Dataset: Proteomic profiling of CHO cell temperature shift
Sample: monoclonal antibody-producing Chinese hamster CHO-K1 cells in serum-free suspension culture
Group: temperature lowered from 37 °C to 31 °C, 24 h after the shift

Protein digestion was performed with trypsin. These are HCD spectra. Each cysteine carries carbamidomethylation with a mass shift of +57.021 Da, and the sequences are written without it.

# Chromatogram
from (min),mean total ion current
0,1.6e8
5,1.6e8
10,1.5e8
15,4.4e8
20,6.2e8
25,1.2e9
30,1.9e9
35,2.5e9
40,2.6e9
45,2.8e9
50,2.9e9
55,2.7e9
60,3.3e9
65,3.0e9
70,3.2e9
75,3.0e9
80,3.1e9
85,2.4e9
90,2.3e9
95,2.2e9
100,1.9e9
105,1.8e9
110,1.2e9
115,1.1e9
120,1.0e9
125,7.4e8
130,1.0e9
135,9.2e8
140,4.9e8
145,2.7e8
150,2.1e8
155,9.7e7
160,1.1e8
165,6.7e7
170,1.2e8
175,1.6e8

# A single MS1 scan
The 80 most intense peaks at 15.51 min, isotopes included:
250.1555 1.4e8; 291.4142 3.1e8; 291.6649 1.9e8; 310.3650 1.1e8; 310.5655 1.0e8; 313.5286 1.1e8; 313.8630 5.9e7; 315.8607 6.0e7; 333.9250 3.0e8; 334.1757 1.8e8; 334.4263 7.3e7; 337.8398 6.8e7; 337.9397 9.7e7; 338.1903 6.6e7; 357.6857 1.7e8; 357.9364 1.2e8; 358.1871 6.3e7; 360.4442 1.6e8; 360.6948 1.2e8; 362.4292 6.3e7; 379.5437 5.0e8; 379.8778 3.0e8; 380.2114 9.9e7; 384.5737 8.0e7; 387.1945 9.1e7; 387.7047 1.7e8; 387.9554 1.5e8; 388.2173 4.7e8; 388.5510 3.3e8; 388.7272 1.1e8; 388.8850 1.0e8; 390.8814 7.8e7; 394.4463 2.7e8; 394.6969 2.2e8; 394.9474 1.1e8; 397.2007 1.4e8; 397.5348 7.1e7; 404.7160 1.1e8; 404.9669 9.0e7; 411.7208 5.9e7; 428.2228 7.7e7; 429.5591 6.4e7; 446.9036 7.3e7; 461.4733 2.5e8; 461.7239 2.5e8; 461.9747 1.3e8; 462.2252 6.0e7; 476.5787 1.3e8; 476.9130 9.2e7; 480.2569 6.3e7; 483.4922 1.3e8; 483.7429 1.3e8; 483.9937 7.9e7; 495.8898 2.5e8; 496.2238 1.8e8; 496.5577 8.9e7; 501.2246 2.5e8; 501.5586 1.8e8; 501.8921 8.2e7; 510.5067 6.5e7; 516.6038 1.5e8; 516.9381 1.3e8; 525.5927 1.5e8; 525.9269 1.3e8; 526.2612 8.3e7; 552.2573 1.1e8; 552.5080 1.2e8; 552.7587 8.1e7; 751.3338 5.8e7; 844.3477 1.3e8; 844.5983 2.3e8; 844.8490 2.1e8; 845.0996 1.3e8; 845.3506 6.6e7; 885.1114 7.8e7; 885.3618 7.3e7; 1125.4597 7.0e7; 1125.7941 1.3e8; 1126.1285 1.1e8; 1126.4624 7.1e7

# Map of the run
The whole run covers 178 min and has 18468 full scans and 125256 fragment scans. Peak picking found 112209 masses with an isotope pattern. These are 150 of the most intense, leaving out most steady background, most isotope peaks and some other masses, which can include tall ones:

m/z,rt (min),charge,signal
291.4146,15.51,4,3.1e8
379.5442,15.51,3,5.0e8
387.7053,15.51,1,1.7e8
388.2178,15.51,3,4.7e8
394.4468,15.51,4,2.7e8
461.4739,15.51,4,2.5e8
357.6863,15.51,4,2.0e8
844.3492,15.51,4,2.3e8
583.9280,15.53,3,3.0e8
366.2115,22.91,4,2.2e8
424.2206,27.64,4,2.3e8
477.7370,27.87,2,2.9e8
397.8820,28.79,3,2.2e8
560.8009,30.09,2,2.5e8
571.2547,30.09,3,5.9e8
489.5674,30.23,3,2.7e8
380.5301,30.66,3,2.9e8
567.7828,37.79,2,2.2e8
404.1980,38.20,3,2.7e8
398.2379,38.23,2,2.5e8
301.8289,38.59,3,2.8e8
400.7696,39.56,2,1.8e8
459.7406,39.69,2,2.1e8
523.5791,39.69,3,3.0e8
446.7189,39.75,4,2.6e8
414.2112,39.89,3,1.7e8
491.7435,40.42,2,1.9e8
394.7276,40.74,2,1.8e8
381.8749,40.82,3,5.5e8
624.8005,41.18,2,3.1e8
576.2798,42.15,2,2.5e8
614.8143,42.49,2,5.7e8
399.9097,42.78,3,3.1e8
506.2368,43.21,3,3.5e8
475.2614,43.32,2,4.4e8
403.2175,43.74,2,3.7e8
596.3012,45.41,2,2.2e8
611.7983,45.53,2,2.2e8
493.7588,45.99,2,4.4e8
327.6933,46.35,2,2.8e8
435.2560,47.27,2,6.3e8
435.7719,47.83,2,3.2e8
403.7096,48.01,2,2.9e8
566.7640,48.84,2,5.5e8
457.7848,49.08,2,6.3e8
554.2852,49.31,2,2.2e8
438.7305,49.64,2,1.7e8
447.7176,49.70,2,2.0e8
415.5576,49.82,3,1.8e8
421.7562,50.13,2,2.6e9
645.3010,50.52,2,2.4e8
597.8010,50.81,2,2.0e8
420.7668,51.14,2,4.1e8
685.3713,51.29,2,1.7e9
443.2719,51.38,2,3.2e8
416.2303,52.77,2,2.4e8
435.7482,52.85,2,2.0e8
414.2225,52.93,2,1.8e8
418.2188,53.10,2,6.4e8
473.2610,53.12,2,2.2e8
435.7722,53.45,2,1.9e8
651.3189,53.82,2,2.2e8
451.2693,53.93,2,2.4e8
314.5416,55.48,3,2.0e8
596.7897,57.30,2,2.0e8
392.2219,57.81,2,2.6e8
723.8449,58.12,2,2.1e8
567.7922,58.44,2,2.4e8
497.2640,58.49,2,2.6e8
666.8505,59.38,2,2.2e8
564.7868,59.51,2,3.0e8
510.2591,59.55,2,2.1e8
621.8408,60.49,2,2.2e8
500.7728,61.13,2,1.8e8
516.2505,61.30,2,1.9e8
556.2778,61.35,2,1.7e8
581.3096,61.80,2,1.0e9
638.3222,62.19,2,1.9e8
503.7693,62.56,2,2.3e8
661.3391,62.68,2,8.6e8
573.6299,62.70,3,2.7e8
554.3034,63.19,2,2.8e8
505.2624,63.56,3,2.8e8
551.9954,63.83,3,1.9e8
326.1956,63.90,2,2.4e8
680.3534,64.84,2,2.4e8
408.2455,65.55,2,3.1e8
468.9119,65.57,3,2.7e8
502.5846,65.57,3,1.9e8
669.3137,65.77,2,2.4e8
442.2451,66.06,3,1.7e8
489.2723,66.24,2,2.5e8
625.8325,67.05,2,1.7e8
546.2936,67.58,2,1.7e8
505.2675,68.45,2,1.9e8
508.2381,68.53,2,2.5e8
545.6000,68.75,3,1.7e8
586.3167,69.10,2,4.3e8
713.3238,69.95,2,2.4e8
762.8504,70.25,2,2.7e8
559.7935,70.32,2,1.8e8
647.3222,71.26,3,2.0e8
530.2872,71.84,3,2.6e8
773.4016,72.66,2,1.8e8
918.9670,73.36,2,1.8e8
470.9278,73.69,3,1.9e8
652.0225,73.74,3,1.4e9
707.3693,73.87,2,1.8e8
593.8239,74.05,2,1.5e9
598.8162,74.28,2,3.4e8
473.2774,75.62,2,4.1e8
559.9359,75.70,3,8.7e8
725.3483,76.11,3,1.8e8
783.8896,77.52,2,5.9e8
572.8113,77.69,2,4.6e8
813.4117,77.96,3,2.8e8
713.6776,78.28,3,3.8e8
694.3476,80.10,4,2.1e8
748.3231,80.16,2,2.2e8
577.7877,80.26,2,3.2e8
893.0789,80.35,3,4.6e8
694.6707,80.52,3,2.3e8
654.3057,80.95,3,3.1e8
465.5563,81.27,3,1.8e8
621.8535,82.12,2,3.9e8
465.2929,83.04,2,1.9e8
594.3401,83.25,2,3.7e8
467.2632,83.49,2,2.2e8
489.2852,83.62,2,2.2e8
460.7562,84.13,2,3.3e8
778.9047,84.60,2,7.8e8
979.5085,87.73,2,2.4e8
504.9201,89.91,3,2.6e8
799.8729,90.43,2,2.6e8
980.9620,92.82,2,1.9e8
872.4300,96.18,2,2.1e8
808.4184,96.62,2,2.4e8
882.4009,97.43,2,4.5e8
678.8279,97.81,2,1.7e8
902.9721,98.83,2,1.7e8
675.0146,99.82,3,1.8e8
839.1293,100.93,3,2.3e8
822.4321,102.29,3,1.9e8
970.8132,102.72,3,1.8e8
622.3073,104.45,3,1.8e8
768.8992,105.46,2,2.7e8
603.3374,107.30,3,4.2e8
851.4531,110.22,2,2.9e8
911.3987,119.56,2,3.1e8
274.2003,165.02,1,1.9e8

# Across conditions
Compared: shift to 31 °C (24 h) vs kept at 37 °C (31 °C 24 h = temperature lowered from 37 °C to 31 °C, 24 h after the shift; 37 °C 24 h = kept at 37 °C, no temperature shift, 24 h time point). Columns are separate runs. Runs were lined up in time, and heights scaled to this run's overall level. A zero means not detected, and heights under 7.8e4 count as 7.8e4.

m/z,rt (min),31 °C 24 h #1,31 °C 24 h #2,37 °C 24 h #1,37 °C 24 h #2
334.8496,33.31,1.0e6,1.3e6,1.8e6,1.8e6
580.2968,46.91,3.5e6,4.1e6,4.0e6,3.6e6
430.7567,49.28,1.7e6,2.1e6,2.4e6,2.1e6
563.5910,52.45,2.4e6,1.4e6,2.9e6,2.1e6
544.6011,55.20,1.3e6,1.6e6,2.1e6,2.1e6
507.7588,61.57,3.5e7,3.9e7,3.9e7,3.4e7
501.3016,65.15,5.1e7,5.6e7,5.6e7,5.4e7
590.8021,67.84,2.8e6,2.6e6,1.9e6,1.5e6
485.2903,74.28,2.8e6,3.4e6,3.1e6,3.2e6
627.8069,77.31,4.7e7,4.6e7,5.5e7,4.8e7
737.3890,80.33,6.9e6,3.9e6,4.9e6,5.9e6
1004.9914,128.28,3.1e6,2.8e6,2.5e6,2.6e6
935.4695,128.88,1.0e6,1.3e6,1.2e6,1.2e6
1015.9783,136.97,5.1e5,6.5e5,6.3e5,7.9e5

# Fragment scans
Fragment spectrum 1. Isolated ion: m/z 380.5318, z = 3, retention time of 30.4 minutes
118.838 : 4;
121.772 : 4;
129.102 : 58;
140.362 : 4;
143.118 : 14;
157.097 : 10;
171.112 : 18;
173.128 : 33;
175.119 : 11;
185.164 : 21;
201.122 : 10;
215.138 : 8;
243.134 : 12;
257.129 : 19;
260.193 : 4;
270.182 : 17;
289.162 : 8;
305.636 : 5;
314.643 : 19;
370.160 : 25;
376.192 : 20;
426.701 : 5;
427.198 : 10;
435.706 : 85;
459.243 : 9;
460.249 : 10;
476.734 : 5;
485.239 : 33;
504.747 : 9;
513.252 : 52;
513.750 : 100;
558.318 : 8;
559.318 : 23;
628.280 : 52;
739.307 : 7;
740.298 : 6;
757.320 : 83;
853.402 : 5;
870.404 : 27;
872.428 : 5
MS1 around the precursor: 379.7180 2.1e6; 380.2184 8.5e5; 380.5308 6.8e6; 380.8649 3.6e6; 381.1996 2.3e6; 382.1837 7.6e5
Candidate: LGVIEDHSNR
Assignment confidence: 99%
Assigned peaks: GV-CO internal at 129.102, a2 at 143.118, GV internal at 157.097, b2 at 171.112, y1 at 175.119, IE-CO internal at 215.138, IE internal at 243.134, y4++ at 257.129, b3 at 270.182, y2 at 289.162, y5-H2O++ at 305.636, y5++ at 314.643, y6-H2O++ at 370.160, y3 at 376.192, y7-H2O++ at 426.701, y7-NH3++ at 427.198, y7++ at 435.706, y8++ at 485.239, y9-H2O++ at 504.747, y4 at 513.252, y9++ at 513.750, y5 at 628.280, y6-H2O at 739.307, y6-NH3 at 740.298, y6 at 757.320, y7 at 870.404

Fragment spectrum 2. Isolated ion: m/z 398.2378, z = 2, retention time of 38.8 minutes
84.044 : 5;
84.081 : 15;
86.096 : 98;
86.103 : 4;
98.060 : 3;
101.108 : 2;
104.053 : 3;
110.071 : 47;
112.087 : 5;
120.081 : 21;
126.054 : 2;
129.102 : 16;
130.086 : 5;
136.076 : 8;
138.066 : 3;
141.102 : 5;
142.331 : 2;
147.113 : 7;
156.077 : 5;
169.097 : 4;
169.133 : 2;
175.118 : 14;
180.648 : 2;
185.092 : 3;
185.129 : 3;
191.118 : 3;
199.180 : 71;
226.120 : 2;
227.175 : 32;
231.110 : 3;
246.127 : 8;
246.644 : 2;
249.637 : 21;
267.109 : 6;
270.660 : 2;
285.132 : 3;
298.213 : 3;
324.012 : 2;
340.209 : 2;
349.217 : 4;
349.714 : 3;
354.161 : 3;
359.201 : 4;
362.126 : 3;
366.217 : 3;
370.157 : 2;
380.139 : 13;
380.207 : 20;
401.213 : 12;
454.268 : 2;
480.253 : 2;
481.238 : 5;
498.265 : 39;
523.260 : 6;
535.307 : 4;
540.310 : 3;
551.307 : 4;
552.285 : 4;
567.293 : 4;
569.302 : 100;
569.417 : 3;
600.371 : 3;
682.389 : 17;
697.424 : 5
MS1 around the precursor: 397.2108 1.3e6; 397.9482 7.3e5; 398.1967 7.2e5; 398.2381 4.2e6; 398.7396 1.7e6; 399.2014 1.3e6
Candidate: IIAPPER
Assignment confidence: 99%
Assigned peaks: imm(E-H2O) at 84.044, imm(L/I) at 86.096, imm(R-NH3) at 112.087, AP-CO internal at 141.102, AP internal at 169.097, y1 at 175.118, IA internal at 185.129, a2 at 199.180, b2 at 227.175, y4++ at 249.637, b3 at 298.213, y3 at 401.213, y4-H2O at 480.253, y4-NH3 at 481.238, y4 at 498.265, y5 at 569.302, y6 at 682.389

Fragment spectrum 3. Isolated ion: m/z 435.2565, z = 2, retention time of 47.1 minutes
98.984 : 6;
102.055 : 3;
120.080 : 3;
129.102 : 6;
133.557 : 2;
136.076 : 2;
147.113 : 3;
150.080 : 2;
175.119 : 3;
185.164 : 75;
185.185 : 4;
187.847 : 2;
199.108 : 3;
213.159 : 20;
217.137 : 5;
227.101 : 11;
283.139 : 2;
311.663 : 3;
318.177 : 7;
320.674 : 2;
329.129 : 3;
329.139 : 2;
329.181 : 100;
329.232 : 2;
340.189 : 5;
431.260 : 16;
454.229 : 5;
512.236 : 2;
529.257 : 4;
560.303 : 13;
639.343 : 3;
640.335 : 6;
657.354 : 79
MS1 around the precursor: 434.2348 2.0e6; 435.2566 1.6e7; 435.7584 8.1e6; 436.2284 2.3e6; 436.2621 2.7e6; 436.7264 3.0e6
Candidate: VIPELNGK
Assignment confidence: 98%
Assigned peaks: imm(E) at 102.055, y1-H2O at 129.102, y1 at 147.113, a2 at 185.164, PE-CO internal at 199.108, b2 at 213.159, PE internal at 227.101, y3 at 318.177, y6++ at 329.181, IPE internal at 340.189, y4 at 431.260, PELN internal at 454.229, y5 at 560.303, y6-H2O at 639.343, y6-NH3 at 640.335, y6 at 657.354

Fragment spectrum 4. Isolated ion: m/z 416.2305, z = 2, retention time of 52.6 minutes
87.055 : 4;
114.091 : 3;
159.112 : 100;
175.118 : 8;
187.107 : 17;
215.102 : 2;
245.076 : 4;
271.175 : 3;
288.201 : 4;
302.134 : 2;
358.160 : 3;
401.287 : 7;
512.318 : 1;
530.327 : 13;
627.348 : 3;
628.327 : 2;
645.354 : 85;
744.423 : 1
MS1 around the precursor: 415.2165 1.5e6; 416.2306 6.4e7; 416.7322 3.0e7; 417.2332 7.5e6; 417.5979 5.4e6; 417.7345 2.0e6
Candidate: SVDEILR
Assignment confidence: 99%
Assigned peaks: a2 at 159.112, y1 at 175.118, b2 at 187.107, VD internal at 215.102, DE internal at 245.076, y2-NH3 at 271.175, y2 at 288.201, b3 at 302.134, DEI internal at 358.160, y3 at 401.287, y4-H2O at 512.318, y4 at 530.327, y5-H2O at 627.348, y5-NH3 at 628.327, y5 at 645.354, y6 at 744.423

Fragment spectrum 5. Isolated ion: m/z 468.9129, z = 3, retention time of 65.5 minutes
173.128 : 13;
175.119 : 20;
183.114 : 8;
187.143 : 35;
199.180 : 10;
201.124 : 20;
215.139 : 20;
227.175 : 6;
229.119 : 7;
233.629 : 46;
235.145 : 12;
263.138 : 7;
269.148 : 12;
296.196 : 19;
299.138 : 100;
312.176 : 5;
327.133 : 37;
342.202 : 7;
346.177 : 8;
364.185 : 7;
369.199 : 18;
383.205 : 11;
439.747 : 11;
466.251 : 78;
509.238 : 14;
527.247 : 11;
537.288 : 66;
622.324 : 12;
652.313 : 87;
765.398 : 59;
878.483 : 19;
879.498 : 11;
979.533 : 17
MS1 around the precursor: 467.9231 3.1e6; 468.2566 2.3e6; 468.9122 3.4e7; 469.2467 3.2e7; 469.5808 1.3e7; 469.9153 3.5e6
Candidate: YYVTIIDAPGHR
Assignment confidence: 99%
Assigned peaks: VT-CO internal at 173.128, y1 at 175.119, VT-H2O internal at 183.114, TI-CO internal at 187.143, II-CO internal at 199.180, VT internal at 201.124, TI internal at 215.139, II internal at 227.175, ID internal at 229.119, y4++ at 233.629, YV-CO internal at 235.145, YV internal at 263.138, y5++ at 269.148, a2 at 299.138, y2 at 312.176, b2 at 327.133, IID internal at 342.202, YVT-H2O internal at 346.177, YVT internal at 364.185, y3 at 369.199, y7++ at 383.205, y8++ at 439.747, y4 at 466.251, b4-H2O at 509.238, b4 at 527.247, y5 at 537.288, b5-H2O at 622.324, y6 at 652.313, y7 at 765.398, y8 at 878.483, y9 at 979.533

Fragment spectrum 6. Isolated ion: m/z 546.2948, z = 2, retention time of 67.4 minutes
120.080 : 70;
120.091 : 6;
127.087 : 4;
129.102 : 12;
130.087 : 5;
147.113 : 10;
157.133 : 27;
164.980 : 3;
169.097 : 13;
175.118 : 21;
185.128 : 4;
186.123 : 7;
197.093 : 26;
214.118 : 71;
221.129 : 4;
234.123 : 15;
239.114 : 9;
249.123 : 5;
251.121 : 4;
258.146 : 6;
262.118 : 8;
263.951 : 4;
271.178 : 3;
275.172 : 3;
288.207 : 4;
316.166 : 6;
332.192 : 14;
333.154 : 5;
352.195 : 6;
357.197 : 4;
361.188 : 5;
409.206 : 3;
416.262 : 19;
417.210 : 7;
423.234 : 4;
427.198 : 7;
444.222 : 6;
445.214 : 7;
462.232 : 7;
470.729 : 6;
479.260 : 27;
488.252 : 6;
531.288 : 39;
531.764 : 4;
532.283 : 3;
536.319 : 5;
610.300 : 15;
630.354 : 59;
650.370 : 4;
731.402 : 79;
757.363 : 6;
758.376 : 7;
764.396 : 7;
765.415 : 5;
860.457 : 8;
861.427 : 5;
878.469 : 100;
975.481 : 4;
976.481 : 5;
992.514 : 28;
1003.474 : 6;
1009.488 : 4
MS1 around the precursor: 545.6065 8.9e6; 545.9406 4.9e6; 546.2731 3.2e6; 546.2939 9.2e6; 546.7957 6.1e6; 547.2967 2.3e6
Candidate: VNFTVDQIR
Assignment confidence: 99%
Assigned peaks: imm(F) at 120.080, y1 at 175.118, a2 at 186.123, b2-NH3 at 197.093, b2 at 214.118, FT-CO internal at 221.129, NF-CO internal at 234.123, FT internal at 249.123, NF internal at 262.118, y2-NH3 at 271.178, y2 at 288.207, y6-H2O++ at 357.197, b3 at 361.188, y3 at 416.262, b4-H2O at 444.222, b4-NH3 at 445.214, b4 at 462.232, y8-NH3++ at 488.252, y4 at 531.288, y5 at 630.354, y6 at 731.402, y7-H2O at 860.457, y7 at 878.469, y8-NH3 at 975.481, y8-NH3 isotope at 976.481, y8 at 992.514
Another precursor seems to contribute: AITHLNNNFMFGQK (3+, m/z 545.61): y1 at 147.113, b2 at 185.128, y2 at 275.172, y3 at 332.192, b4 at 423.234, y4 at 479.260, b5 at 536.319, y5 at 610.300, y6 at 757.363

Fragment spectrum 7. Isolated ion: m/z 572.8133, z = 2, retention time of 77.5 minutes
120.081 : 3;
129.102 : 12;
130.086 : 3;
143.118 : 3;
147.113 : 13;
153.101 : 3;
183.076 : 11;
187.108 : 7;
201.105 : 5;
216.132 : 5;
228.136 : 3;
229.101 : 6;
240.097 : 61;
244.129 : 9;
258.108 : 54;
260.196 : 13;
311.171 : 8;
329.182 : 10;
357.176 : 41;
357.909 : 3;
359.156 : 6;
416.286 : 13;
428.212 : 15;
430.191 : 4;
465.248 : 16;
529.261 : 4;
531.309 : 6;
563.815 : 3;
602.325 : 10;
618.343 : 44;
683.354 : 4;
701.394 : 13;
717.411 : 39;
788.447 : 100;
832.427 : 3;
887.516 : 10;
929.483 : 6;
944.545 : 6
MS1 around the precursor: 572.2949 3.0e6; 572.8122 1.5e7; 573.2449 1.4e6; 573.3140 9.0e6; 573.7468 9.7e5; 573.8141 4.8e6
Candidate: (+42.01)-ASGVAVSDGVIK
Assignment confidence: 99%
Assigned peaks: y1-H2O at 129.102, y1-NH3 at 130.086, y1 at 147.113, b2-H2O at 183.076, VS internal at 187.108, b3-H2O at 240.097, SGV internal at 244.129, b3 at 258.108, y2 at 260.196, a4 at 329.182, b4 at 357.176, VSDG internal at 359.156, y4 at 416.286, b5 at 428.212, y5 at 531.309, y6 at 618.343, y7 at 717.411, y8 at 788.447, y9 at 887.516, y10 at 944.545
Another precursor seems to contribute: DVPMVAEGLGR (2+, m/z 572.29): y6 at 602.325, y7 at 701.394, y8 at 832.427, y9 at 929.483

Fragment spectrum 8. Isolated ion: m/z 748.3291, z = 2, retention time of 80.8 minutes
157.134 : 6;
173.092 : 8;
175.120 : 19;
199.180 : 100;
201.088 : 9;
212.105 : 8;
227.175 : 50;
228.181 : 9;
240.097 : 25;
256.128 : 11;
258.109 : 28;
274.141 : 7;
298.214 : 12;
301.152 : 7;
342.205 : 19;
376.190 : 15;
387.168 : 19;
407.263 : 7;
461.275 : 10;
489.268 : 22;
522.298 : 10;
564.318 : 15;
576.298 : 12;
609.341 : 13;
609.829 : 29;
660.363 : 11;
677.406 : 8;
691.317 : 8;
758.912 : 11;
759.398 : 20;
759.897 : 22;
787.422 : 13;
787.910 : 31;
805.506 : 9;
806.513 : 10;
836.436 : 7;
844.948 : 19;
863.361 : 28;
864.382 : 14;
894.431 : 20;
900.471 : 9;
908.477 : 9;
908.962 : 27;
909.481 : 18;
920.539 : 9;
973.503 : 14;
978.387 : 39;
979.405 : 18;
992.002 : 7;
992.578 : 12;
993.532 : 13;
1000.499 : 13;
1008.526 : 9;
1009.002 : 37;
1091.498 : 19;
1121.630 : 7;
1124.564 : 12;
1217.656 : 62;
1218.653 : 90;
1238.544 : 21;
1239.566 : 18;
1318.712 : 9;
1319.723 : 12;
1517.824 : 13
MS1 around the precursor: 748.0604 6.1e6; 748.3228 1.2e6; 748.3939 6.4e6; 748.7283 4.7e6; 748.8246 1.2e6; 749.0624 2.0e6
Candidate: EQFLDGDDWTNR
Assignment confidence: 90%
Assigned peaks: y1 at 175.120, b2-H2O at 240.097, b2 at 258.109, b3-H2O at 387.168, y4 at 576.298, y5 at 691.317, y7 at 863.361, y8 at 978.387, y10 at 1238.544

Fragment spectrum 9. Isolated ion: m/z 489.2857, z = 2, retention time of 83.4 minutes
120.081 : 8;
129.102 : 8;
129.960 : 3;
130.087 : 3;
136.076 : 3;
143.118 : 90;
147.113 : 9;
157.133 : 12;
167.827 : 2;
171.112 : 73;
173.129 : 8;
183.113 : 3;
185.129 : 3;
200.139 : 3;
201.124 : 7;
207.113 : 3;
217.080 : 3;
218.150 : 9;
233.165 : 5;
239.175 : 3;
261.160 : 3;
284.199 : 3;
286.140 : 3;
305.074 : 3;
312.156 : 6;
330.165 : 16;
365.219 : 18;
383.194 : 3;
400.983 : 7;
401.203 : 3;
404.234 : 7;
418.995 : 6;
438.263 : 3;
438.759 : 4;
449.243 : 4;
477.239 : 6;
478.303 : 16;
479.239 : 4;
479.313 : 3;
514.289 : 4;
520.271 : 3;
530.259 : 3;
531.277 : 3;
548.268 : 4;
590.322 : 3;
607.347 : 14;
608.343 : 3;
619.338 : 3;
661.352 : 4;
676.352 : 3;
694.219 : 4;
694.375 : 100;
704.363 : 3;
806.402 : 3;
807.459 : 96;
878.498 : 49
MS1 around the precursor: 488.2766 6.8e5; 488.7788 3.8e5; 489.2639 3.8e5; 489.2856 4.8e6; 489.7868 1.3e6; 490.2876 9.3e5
Candidate: VAISELFAK
Assignment confidence: 99%
Assigned peaks: imm(F) at 120.081, y1-H2O at 129.102, y1-NH3 at 130.087, a2 at 143.118, y1 at 147.113, AI-CO internal at 157.133, b2 at 171.112, AI internal at 185.129, y2-H2O at 200.139, y2-NH3 at 201.124, SE internal at 217.080, y2 at 218.150, LF-CO internal at 233.165, LF internal at 261.160, b3 at 284.199, ISE-H2O internal at 312.156, ISE internal at 330.165, y3 at 365.219, AISE internal at 401.203, y7++ at 404.234, y4 at 478.303, y5-NH3 at 590.322, y5 at 607.347, y6 at 694.375, y7 at 807.459, y8 at 878.498

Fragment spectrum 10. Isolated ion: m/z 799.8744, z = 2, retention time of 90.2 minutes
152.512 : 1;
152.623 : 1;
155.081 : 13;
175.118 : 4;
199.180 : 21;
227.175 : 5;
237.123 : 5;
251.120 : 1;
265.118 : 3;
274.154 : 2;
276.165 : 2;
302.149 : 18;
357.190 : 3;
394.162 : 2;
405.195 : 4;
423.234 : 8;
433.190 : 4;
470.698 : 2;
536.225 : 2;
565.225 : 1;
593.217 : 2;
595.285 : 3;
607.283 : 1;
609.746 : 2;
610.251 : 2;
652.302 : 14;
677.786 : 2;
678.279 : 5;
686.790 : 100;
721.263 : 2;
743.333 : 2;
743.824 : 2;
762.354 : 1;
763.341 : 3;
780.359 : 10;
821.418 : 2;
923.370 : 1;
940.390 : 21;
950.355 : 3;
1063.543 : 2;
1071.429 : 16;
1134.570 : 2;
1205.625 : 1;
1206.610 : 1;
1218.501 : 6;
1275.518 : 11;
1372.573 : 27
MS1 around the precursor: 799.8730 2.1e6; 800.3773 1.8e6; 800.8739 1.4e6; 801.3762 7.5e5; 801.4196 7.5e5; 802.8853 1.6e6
Candidate: IIPGFMCQGGDFTR
Assignment confidence: 99%
Assigned peaks: PG internal at 155.081, y1 at 175.118, a2 at 199.180, b2 at 227.175, y2 at 276.165, PGF internal at 302.149, y3 at 423.234, PGFM internal at 433.190, y8++ at 470.698, y9++ at 536.225, PGFMC internal at 593.217, y5 at 595.285, y10++ at 609.746, y10++ isotope at 610.251, y6 at 652.302, y12-H2O++ at 677.786, y12-NH3++ at 678.279, y12++ at 686.790, y13++ at 743.333, y7-H2O at 762.354, y7-NH3 at 763.341, y7 at 780.359, y8-NH3 at 923.370, y8 at 940.390, y9 at 1071.429, y10 at 1218.501, y11 at 1275.518, y12 at 1372.573

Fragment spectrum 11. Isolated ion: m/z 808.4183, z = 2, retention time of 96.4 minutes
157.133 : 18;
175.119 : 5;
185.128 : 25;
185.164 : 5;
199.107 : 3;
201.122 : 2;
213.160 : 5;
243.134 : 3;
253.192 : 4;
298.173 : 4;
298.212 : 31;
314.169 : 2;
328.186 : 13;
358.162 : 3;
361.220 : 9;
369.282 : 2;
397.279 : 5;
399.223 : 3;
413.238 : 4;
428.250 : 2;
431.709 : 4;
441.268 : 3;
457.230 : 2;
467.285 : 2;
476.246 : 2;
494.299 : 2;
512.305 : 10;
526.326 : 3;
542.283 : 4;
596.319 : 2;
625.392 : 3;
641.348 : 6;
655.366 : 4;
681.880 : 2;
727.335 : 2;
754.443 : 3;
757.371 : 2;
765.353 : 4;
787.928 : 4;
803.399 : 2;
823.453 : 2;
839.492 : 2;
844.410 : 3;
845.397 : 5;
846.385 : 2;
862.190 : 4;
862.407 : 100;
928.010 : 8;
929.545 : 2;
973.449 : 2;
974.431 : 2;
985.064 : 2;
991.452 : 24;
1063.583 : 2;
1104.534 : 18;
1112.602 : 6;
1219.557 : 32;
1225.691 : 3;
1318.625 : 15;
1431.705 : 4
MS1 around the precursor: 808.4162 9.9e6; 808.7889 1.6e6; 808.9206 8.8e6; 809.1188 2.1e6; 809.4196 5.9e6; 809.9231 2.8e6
Candidate: AILVDLEPGTMDSVR
Assignment confidence: 99%
Assigned peaks: a2 at 157.133, y1 at 175.119, b2 at 185.128, LV-CO internal at 185.164, LV internal at 213.160, LE internal at 243.134, b3 at 298.212, LVD internal at 328.186, DLE internal at 358.162, y3 at 361.220, b4 at 397.279, y8++ at 431.709, ILVD internal at 441.268, VDLE internal at 457.230, y4 at 476.246, b5-H2O at 494.299, b5 at 512.305, b6 at 625.392, b7 at 754.443, y7 at 765.353, y8-H2O at 844.410, y8-NH3 at 845.397, y8 at 862.407, y9-H2O at 973.449, y9-NH3 at 974.431, y9 at 991.452, y10 at 1104.534, y11 at 1219.557, y12 at 1318.625, y13 at 1431.705

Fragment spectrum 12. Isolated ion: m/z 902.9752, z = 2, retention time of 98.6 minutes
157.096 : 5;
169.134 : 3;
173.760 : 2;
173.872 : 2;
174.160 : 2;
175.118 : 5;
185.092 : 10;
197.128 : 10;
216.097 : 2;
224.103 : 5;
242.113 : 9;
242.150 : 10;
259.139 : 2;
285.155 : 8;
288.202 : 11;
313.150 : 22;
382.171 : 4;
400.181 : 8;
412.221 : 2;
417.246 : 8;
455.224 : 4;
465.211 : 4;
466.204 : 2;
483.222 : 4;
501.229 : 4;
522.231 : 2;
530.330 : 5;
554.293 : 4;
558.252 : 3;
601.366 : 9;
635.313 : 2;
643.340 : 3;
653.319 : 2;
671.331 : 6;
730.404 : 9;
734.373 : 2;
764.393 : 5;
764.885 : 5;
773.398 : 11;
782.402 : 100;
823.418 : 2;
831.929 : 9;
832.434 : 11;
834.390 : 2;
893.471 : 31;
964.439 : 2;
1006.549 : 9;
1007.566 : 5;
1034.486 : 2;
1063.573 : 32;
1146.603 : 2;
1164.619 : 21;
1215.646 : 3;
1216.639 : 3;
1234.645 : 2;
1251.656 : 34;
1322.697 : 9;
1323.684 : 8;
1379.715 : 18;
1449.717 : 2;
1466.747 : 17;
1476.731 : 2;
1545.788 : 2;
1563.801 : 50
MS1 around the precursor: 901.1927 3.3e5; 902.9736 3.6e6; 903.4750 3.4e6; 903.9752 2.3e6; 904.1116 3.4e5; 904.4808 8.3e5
Candidate: AAVPSGASTGIYEALELR
Assignment confidence: 99%
Assigned peaks: PS-CO internal at 157.096, VP-CO internal at 169.134, y1 at 175.118, PS internal at 185.092, VP internal at 197.128, SGA internal at 216.097, PSG-H2O internal at 224.103, PSG internal at 242.113, b3 at 242.150, y2 at 288.202, PSGA internal at 313.150, PSGAS internal at 400.181, y3 at 417.246, PSGAST internal at 501.229, y4 at 530.330, b7 at 554.293, y5 at 601.366, y6 at 730.404, y15-H2O++ at 773.398, y15++ at 782.402, y16-NH3++ at 823.418, y16++ at 831.929, y16++ isotope at 832.434, y7 at 893.471, y8 at 1006.549, y9 at 1063.573, y10-H2O at 1146.603, y10 at 1164.619, y11 at 1251.656, y12 at 1322.697, y13 at 1379.715, y14-NH3 at 1449.717, y14 at 1466.747, y15-H2O at 1545.788, y15 at 1563.801

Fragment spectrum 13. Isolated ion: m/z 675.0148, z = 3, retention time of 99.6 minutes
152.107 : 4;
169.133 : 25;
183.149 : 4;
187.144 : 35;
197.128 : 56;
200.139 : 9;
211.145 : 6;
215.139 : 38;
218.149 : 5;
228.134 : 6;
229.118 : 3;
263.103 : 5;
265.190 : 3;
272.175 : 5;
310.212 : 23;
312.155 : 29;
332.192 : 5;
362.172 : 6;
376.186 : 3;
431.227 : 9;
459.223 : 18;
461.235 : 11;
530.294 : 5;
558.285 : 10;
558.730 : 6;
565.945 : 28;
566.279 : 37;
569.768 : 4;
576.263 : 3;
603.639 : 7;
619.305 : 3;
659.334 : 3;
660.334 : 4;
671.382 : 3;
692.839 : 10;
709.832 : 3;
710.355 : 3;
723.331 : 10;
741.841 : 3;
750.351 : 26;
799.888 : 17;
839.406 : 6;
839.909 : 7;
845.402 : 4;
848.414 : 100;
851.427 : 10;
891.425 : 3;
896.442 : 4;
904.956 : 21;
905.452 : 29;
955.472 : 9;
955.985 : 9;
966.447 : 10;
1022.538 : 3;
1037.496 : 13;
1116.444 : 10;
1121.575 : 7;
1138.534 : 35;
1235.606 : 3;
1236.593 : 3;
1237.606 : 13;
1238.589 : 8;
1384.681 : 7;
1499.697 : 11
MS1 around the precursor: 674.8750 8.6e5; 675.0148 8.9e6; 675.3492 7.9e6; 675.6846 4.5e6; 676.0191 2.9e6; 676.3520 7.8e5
Candidate: ITLPVDFVTADKFDENAK
Assignment confidence: 99%
Assigned peaks: LP-CO internal at 183.149, a2 at 187.144, b2-H2O at 197.128, y2-H2O at 200.139, LP internal at 211.145, b2 at 215.139, y2 at 218.149, DF internal at 263.103, b3-H2O at 310.212, PVD internal at 312.155, y3 at 332.192, y6++ at 362.172, PVDF internal at 459.223, y4 at 461.235, y15+++ at 565.945, y15+++ isotope at 566.279, y10++ at 569.768, y5 at 576.263, y16+++ at 603.639, y11++ at 619.305, PVDFVT internal at 659.334, y12++ at 692.839, y6 at 723.331, y13-NH3++ at 741.841, y13++ at 750.351, y14++ at 799.888, y15-H2O++ at 839.406, y15-NH3++ at 839.909, y15++ at 848.414, y7 at 851.427, y16-NH3++ at 896.442, y16++ at 904.956, y16++ isotope at 905.452, y17++ at 955.472, y8 at 966.447, y9 at 1037.496, y10 at 1138.534, y11 at 1237.606, y12 at 1384.681, y13 at 1499.697

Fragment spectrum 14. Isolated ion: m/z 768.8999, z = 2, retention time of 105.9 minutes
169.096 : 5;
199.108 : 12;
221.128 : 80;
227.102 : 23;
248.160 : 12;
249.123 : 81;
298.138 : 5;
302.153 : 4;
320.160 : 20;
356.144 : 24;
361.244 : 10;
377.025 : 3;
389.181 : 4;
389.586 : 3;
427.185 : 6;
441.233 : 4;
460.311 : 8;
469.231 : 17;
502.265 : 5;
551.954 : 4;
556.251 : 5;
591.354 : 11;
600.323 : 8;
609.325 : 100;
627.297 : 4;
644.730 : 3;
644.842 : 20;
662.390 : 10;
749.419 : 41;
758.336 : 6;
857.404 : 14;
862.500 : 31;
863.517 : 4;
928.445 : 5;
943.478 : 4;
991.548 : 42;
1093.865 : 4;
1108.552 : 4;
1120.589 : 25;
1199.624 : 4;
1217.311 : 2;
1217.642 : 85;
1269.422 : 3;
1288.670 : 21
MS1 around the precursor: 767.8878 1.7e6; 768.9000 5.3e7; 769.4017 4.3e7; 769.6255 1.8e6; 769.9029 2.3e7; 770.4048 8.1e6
Candidate: TFAPEEISAMVLTK
Assignment confidence: 99%
Assigned peaks: AP internal at 169.096, PE-CO internal at 199.108, a2 at 221.128, PE internal at 227.102, y2 at 248.160, b2 at 249.123, APE internal at 298.138, b3-H2O at 302.153, b3 at 320.160, PEE internal at 356.144, y3 at 361.244, y4 at 460.311, PEEI internal at 469.231, y5 at 591.354, y11-H2O++ at 600.323, y11++ at 609.325, PEEISA internal at 627.297, y12++ at 644.842, y6 at 662.390, y7 at 749.419, b8-H2O at 857.404, y8 at 862.500, b9-H2O at 928.445, y9 at 991.548, y10 at 1120.589, y11-H2O at 1199.624, y11 at 1217.642, y12 at 1288.670

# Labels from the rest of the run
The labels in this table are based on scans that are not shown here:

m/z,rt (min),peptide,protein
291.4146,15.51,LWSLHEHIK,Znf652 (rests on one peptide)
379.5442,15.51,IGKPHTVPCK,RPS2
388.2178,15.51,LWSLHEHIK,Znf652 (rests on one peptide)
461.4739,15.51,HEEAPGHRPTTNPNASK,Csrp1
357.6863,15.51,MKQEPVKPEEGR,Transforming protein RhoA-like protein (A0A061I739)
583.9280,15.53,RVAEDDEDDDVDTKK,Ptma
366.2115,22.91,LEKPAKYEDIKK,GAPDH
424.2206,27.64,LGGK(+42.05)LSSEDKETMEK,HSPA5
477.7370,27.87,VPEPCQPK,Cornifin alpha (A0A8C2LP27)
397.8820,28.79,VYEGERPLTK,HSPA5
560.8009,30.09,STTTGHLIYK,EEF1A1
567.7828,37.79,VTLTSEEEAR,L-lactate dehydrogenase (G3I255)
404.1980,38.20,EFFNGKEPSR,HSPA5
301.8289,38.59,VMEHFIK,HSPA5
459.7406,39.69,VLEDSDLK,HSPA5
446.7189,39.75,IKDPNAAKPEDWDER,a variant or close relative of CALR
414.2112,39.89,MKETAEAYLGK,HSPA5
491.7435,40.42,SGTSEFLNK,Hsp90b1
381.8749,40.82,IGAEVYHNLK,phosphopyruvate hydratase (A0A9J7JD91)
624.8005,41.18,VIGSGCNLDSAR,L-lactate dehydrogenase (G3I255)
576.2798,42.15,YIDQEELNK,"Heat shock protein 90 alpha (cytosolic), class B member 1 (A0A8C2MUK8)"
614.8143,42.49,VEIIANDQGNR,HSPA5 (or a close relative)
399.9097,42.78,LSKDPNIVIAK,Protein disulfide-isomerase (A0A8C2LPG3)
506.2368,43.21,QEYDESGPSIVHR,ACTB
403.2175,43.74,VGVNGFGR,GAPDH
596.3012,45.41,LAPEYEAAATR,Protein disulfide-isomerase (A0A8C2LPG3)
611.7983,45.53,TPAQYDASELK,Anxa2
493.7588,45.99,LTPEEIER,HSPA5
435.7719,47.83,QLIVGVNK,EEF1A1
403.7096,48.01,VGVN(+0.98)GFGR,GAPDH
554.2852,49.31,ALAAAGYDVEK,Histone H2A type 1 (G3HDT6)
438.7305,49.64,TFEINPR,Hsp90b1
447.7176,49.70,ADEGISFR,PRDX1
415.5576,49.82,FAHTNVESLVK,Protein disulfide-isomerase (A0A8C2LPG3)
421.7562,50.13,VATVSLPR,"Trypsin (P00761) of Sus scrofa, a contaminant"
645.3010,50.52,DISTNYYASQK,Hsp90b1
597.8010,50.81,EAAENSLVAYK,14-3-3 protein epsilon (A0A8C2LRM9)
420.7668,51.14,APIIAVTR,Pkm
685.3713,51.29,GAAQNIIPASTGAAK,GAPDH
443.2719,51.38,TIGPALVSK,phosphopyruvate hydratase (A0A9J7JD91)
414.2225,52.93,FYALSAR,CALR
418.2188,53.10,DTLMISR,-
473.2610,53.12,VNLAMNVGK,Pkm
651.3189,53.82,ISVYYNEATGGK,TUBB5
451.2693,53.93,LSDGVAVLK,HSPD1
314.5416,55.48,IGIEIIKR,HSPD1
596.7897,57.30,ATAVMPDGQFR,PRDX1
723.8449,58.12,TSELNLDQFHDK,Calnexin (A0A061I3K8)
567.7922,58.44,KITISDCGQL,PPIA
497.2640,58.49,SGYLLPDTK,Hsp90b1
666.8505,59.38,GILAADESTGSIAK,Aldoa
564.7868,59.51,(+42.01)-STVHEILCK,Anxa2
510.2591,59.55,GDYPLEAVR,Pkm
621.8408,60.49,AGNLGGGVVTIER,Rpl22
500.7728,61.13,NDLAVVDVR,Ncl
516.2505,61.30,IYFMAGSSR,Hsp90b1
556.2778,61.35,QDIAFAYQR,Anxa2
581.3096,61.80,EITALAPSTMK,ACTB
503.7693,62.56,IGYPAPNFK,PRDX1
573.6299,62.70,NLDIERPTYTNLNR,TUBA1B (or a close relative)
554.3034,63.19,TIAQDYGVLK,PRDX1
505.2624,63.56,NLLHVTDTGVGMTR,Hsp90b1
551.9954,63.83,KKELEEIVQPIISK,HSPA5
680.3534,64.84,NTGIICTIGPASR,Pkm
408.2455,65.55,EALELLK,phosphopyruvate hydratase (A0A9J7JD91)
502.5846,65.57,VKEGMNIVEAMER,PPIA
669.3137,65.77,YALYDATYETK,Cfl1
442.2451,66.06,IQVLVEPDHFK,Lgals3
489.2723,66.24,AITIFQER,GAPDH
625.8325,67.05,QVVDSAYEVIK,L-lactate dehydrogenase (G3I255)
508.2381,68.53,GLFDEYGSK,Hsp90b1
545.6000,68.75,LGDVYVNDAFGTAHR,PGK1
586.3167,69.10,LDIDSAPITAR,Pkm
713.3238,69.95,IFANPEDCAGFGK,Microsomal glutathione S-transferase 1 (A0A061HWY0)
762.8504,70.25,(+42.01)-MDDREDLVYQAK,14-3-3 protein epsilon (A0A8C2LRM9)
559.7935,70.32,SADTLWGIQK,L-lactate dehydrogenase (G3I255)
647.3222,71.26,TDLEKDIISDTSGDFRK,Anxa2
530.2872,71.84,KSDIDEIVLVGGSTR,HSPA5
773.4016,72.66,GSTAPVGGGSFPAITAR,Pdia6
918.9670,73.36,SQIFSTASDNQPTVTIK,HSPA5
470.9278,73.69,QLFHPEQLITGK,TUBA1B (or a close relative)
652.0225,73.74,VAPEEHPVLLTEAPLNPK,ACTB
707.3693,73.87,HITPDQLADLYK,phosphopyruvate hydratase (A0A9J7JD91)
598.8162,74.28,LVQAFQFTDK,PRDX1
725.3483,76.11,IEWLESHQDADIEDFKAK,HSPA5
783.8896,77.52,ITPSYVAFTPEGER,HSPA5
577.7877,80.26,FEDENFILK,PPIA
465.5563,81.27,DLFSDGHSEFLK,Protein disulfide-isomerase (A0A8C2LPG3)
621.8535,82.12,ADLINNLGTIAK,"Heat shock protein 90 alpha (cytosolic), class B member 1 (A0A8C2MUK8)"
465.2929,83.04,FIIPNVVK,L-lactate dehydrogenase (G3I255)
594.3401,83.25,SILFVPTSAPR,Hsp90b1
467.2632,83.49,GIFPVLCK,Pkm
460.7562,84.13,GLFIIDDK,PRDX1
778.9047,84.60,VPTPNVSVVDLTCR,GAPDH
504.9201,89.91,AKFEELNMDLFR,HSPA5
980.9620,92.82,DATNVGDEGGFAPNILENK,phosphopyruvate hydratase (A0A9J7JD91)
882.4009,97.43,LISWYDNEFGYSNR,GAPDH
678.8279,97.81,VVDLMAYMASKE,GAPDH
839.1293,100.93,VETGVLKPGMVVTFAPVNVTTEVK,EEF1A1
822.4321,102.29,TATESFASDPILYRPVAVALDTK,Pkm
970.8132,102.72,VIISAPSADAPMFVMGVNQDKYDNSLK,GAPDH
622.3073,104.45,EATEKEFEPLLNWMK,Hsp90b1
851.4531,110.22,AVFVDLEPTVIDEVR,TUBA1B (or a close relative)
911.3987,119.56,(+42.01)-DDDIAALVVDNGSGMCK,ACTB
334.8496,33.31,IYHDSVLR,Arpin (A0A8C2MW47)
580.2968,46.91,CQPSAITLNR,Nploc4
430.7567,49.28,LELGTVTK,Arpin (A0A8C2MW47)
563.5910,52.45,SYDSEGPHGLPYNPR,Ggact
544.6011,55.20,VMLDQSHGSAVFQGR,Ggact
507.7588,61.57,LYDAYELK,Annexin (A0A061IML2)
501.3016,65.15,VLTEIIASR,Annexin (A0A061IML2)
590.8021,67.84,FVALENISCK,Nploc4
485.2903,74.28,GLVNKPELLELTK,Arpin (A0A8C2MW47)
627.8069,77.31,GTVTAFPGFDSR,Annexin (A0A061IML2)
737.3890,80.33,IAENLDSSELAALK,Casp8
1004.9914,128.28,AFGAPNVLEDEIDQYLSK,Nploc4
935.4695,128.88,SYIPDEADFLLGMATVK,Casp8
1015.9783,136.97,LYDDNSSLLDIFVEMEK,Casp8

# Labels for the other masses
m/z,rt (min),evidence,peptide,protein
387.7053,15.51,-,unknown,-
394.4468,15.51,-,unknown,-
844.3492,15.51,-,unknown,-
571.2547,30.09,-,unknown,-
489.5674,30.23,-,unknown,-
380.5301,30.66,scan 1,LGVIEDHSNR,Hsp90b1
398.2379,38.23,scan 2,IIAPPER,ACTB
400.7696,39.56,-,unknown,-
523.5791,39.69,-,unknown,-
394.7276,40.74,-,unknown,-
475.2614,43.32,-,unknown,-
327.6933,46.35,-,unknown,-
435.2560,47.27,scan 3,VIPELNGK,GAPDH
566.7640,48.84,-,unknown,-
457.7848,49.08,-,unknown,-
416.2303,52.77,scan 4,SVDEILR,PRDX1
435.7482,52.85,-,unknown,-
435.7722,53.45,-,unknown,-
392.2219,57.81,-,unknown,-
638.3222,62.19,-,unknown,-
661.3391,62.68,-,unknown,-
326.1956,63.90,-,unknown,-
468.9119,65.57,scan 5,YYVTIIDAPGHR,EEF1A1
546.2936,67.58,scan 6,VNFTVDQIR,EEF2
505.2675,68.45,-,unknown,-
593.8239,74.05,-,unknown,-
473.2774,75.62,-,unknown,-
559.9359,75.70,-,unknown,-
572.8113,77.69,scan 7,(+42.01)-ASGVAVSDGVIK,Cfl1
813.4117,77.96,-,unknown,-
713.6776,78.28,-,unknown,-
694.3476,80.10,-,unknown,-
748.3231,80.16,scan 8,EQFLDGDDWTNR,CALR
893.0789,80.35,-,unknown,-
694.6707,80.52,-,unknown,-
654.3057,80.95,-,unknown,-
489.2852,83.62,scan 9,VAISELFAK,Ncl
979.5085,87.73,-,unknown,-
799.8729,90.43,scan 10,IIPGFMCQGGDFTR,PPIA
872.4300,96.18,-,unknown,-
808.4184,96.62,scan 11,AILVDLEPGTMDSVR,TUBB5
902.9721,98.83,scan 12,AAVPSGASTGIYEALELR,phosphopyruvate hydratase (A0A9J7JD91)
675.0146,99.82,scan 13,ITLPVDFVTADKFDENAK,PGK1
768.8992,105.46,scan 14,TFAPEEISAMVLTK,HSPA5
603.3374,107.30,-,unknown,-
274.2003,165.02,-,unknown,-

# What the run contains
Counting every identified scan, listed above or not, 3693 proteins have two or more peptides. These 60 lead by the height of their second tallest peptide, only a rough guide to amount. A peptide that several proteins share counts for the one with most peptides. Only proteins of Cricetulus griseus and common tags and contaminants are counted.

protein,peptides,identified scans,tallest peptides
"Glyceraldehyde-3-phosphate dehydrogenase (GAPDH, P17244)",122,693,1.7e9 1.0e9 9.8e8
"Actin, cytoplasmic 1 (ACTB, P48975)",107,485,1.4e9 1.0e9 7.0e8
"Endoplasmic reticulum chaperone BiP (HSPA5, G3I8R9)",78,439,7.7e8 6.8e8 6.8e8
"Pyruvate kinase (Pkm, A0A9J7K853)",78,353,4.3e8 4.1e8 3.5e8
"Endoplasmin (Hsp90b1, G3HQM6)",111,682,4.8e8 3.7e8 3.4e8
"Peroxiredoxin-1 (PRDX1, Q9JKY1)",23,67,5.2e8 3.4e8 3.3e8
"Elongation factor 1-alpha 1 (EEF1A1, P62629)",79,456,1.4e9 3.2e8 2.7e8
"phosphopyruvate hydratase (LOC113830659, A0A9J7JD91)",62,342,5.5e8 3.2e8 3.1e8
"Peptidyl-prolyl cis-trans isomerase A (PPIA, P14851)",27,108,3.4e8 3.2e8 2.6e8
"Tubulin alpha-1B chain (TUBA1B, P68361)",61,196,2.9e8 2.9e8 2.7e8
"14-3-3 protein epsilon (LOC100753603, A0A8C2LRM9)",44,183,3.2e8 2.7e8 2.0e8
"Heat shock protein 90 alpha (cytosolic), class B member 1 (LOC100754792, A0A8C2MUK8)",87,266,3.9e8 2.6e8 2.5e8
"Tubulin beta-5 chain (TUBB5, P69893)",112,312,2.5e8 2.4e8 2.2e8
"Cofilin 1, non-muscle (Cfl1, G3IDM2)",26,116,4.6e8 2.4e8 9.9e7
Protein disulfide-isomerase (A0A8C2LPG3),73,165,3.1e8 2.2e8 1.8e8
"Calreticulin (CALR, Q8K3H7)",54,155,2.6e8 2.2e8 1.8e8
"Annexin (Anxa2, A0A8C2QG32)",53,143,3.0e8 2.2e8 2.2e8
"L-lactate dehydrogenase (I79_017480, G3I255)",52,100,3.1e8 2.2e8 1.9e8
"60 kDa heat shock protein, mitochondrial (HSPD1, P18687)",75,351,2.4e8 2.1e8 2.0e8
"Heat shock cognate 71 kDa protein (HSPA8, P19378)",67,224,2.7e8 2.0e8 1.9e8
"Nucleolin (Ncl, A0A8C2QPD9)",58,136,2.2e8 1.8e8 1.6e8
"Phosphoglycerate kinase 1 (PGK1, P50310)",54,121,1.8e8 1.7e8 1.2e8
"Fructose-bisphosphate aldolase (Aldoa, A0A061IB69)",56,121,2.2e8 1.6e8 1.3e8
"Large ribosomal subunit protein eL22 (Rpl22, A0A3L7IA10)",14,35,2.2e8 1.6e8 3.2e7
"Elongation factor 2 (EEF2, P09445)",100,270,1.7e8 1.5e8 1.3e8
"Annexin (Anxa1, G3I5L3)",44,113,1.7e8 1.5e8 1.4e8
"Histone H2A type 1 (I79_008702, G3HDT6)",7,17,2.2e8 1.5e8 1.2e8
"Nucleoside diphosphate kinase (LOC100765627, G3HBD3)",22,60,1.9e8 1.4e8 1.3e8
"RNA helicase (LOC100769812, A0A8C2LSK1)",51,138,1.4e8 1.3e8 1.1e8
"ATP synthase subunit beta (I79_013474, G3HRN0)",52,141,1.3e8 1.2e8 9.4e7
"Protein disulfide-isomerase A6 (Pdia6, A0A8C2MCQ6)",40,81,1.8e8 1.2e8 1.1e8
"ADP/ATP translocase (Slc25a5, A0A8C2LJ81)",25,53,1.4e8 1.2e8 1.1e8
"Talin-1 (I79_012132, G3HN02)",12,24,1.3e8 1.2e8 8.6e7
"40S ribosomal protein S25 (Rps25, A0A061I1P3)",8,12,1.6e8 1.2e8 5.9e7
"10 kDa heat shock protein, mitochondrial (H671_2g6480, A0A061ID29)",9,19,1.4e8 1.1e8 9.3e7
"Galectin (Lgals3, A0A8C2MX39)",19,42,1.7e8 1.0e8 8.5e7
"40S ribosomal protein S8 (Rps8, A0A8C2QPQ2)",12,22,1.1e8 1.0e8 7.0e7
"Galectin-1 (LGALS1, P48538)",16,44,1.1e8 9.9e7 6.8e7
"ATP synthase subunit alpha (Atp5f1a, A0A061ICE4)",35,77,1.0e8 9.8e7 6.4e7
"GTP-binding nuclear protein Ran (Ran, A0A8C2MF66)",19,52,1.8e8 9.8e7 9.4e7
"Peptidyl-prolyl cis-trans isomerase (Ppib, G3H533)",18,45,1.2e8 9.5e7 9.5e7
"Prothymosin alpha (Ptma, A0A9J7FBS8)",7,17,3.0e8 9.5e7 4.7e7
"Serpin H1 (I79_021710, G3IDD4)",55,108,1.4e8 9.4e7 8.9e7
"Eukaryotic translation initiation factor 5A (Eif5a, A0A8C2MWQ9)",37,123,9.6e7 9.3e7 6.2e7
"Heterogeneous nuclear ribonucleoprotein A3 (Hnrnpa3, A0A8C2LP26)",28,66,9.7e7 9.3e7 6.4e7
"Transketolase (Tkt, G3GUU5)",53,129,1.0e8 9.2e7 7.2e7
"60S ribosomal protein L18 isoform X2 (Rpl18, A0A9J7JUB5)",11,24,1.5e8 9.2e7 8.3e7
"Small ribosomal subunit protein eS1 (Rps3a, G3HKG8)",26,55,9.6e7 9.1e7 6.9e7
"Small ribosomal subunit protein uS4 (Rps9, A0A3L7H764)",16,24,1.0e8 9.0e7 8.1e7
"60S ribosomal protein L6 (LOC100770677, A0A3L7HPP8)",20,46,1.2e8 8.7e7 8.6e7
"Elongation factor 1-gamma (Eef1g, A0A9J7JHW4)",37,69,8.8e7 8.6e7 8.2e7
"60S ribosomal protein L7a (Rpl7a, A0A8C2M728)",26,43,9.9e7 8.5e7 6.2e7
"Large ribosomal subunit protein eL14 (Rpl14, A0A8C2L675)",7,14,8.6e7 8.4e7 8.0e7
"protein deglycase (Park7, G3IEU2)",27,84,8.6e7 8.3e7 7.8e7
"Large ribosomal subunit protein uL11 (Rpl12, A0A8C2M6V3)",7,25,1.3e8 8.3e7 3.1e7
"Heterogeneous nuclear ribonucleoprotein K (Hnrnpk, A0A8C2MJP9)",40,87,8.4e7 8.2e7 5.3e7
"Leucine-rich repeat-containing protein 59 (Lrrc59, A0A3L7HDV9)",23,44,9.9e7 8.2e7 7.3e7
"Small ribosomal subunit protein uS11 (RPS14, P62265)",15,31,8.5e7 7.9e7 2.5e7
"Protein disulfide-isomerase (H671_8g19557, A0A061HWS2)",56,111,1.1e8 7.8e7 7.6e7
"Small ribosomal subunit protein uS5 (Rps2, G3HBP8)",2,8,8.6e7 7.8e7

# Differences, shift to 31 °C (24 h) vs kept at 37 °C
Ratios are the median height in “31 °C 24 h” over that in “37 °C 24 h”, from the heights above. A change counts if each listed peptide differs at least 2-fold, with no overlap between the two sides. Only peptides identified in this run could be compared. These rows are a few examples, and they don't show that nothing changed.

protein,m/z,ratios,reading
"Nuclear protein localization protein 4 homolog (Nploc4, A0A8C2LCJ9)","580.2968, 1004.9914, 590.8021","1, 1.2, 1.6",no clear difference
"Annexin (H671_1g1311, A0A061IML2)","501.3016, 627.8069, 507.7588","0.97, 0.9, 1",no clear difference
"Caspase-8 (Casp8, B2CMK5)","737.3890, 935.4695, 1015.9783","1, 0.96, 0.82",no clear difference
"Arpin (LOC100753100, A0A8C2MW47)","485.2903, 430.7567, 334.8496","0.98, 0.84, 0.64",no clear difference
"Gamma-glutamylaminecyclotransferase (Ggact, G3HGS3)","563.5910, 544.6011","0.76, 0.69",no clear difference

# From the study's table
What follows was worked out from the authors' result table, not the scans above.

# Proteome response of antibody-producing CHO-K1 cells 24 h after a shift from 37 °C to 31 °C

Antibody-producing CHO-K1 cells in serum-free suspension culture were grown at 37 °C for two days. Some flasks were then moved to 31 °C while others stayed at 37 °C. Both sets were sampled at the same time, 24 h after the shift. Lowering culture temperature slows growth and is used industrially to prolong viability and improve product quality.

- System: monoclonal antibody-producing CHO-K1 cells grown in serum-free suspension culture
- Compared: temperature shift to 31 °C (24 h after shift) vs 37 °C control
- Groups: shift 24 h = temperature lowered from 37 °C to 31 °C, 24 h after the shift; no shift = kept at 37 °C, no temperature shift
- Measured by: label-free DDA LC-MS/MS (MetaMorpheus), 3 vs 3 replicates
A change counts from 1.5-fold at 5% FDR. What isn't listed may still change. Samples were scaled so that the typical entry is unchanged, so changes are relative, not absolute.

Of 4149 proteins tested, 19 were higher and 6 lower in “shift 24 h” than in “no shift”.

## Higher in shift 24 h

| Gene | Protein name | Fold change | Same direction in |
| --- | --- | --- | --- |
| I79_023513 | Phosphomannomutase | 2.4x | 3/3 |
| I79_024032 | Phosphomannomutase | 2.2x | 3/3 |
| Tmem59 | Transmembrane protein 59 | 2x | 3/3 |
| Far1 | Fatty acyl-CoA reductase | 2x | 3/3 |
| I79_023785 | FERM domain-containing protein 8 | 1.9x | 3/3 |
| I79_012278 | Putative RNA-binding protein 3 | 1.9x | 3/3 |
| I79_006990 | Nucleolar complex protein 3 homolog | 1.8x | 3/3 |
| I79_006826 | Pericentrin | 1.8x | 2/2 |
| I79_025102 | Inositol polyphosphate 1-phosphatase | 1.8x | 3/3 |
| H671_1g2048 | Induced myeloid leukemia cell differentiation protein Mcl-1-like | 1.7x | 3/3 |
| Lxn | Latexin | 1.7x | 3/3 |
| I79_021034 | V-type proton ATPase subunit S1 | 1.6x | 3/3 |
| I79_025189 | Protein NDRG1 | 1.6x | 3/3 |
| Srsf5 | Serine and arginine rich splicing factor 5 | 1.6x | 3/3 |
| Epha2 | receptor protein-tyrosine kinase | 1.6x | 3/3 |
| I79_022519 | glutathione transferase | 1.6x | 3/3 |
| LOC100762189 | Lanosterol 14-alpha demethylase | 1.5x | 3/3 |
| Ccdc86 | Coiled-coil domain-containing protein 86 | 1.5x | 3/3 |
| Ddx5 | Probable ATP-dependent RNA helicase DDX5 | 1.5x | 3/3 |

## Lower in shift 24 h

| Gene name | Protein | Fold change | Same direction in |
| --- | --- | --- | --- |
| Cetn3 | Centrin-3 | 2.3x | 2/2 |
| Eif4a2 | Eukaryotic initiation factor 4A-II | 2x | 3/3 |
| I79_017194 | Large ribosomal subunit protein eL20 | 1.9x | 3/3 |
| I79_022973 | Heat shock cognate 71 kDa protein | 1.7x | 3/3 |
| I79_024882 | non-specific serine/threonine protein kinase | 1.6x | 3/3 |
| I79_014532 | Sushi, von Willebrand factor type A, EGF and pentraxin domain-containing protein 1 | 1.5x | 3/3 |

Putative RNA-binding protein 3 (RBM3), a classic cold-inducible protein, rises about 1.9-fold, in keeping with the mild hypothermia. Two phosphomannomutase entries, which feed mannose into glycosylation, are among the largest increases. The anti-apoptotic Mcl-1 also goes up, while heat shock cognate 71 kDa protein is lower in the cooled cells.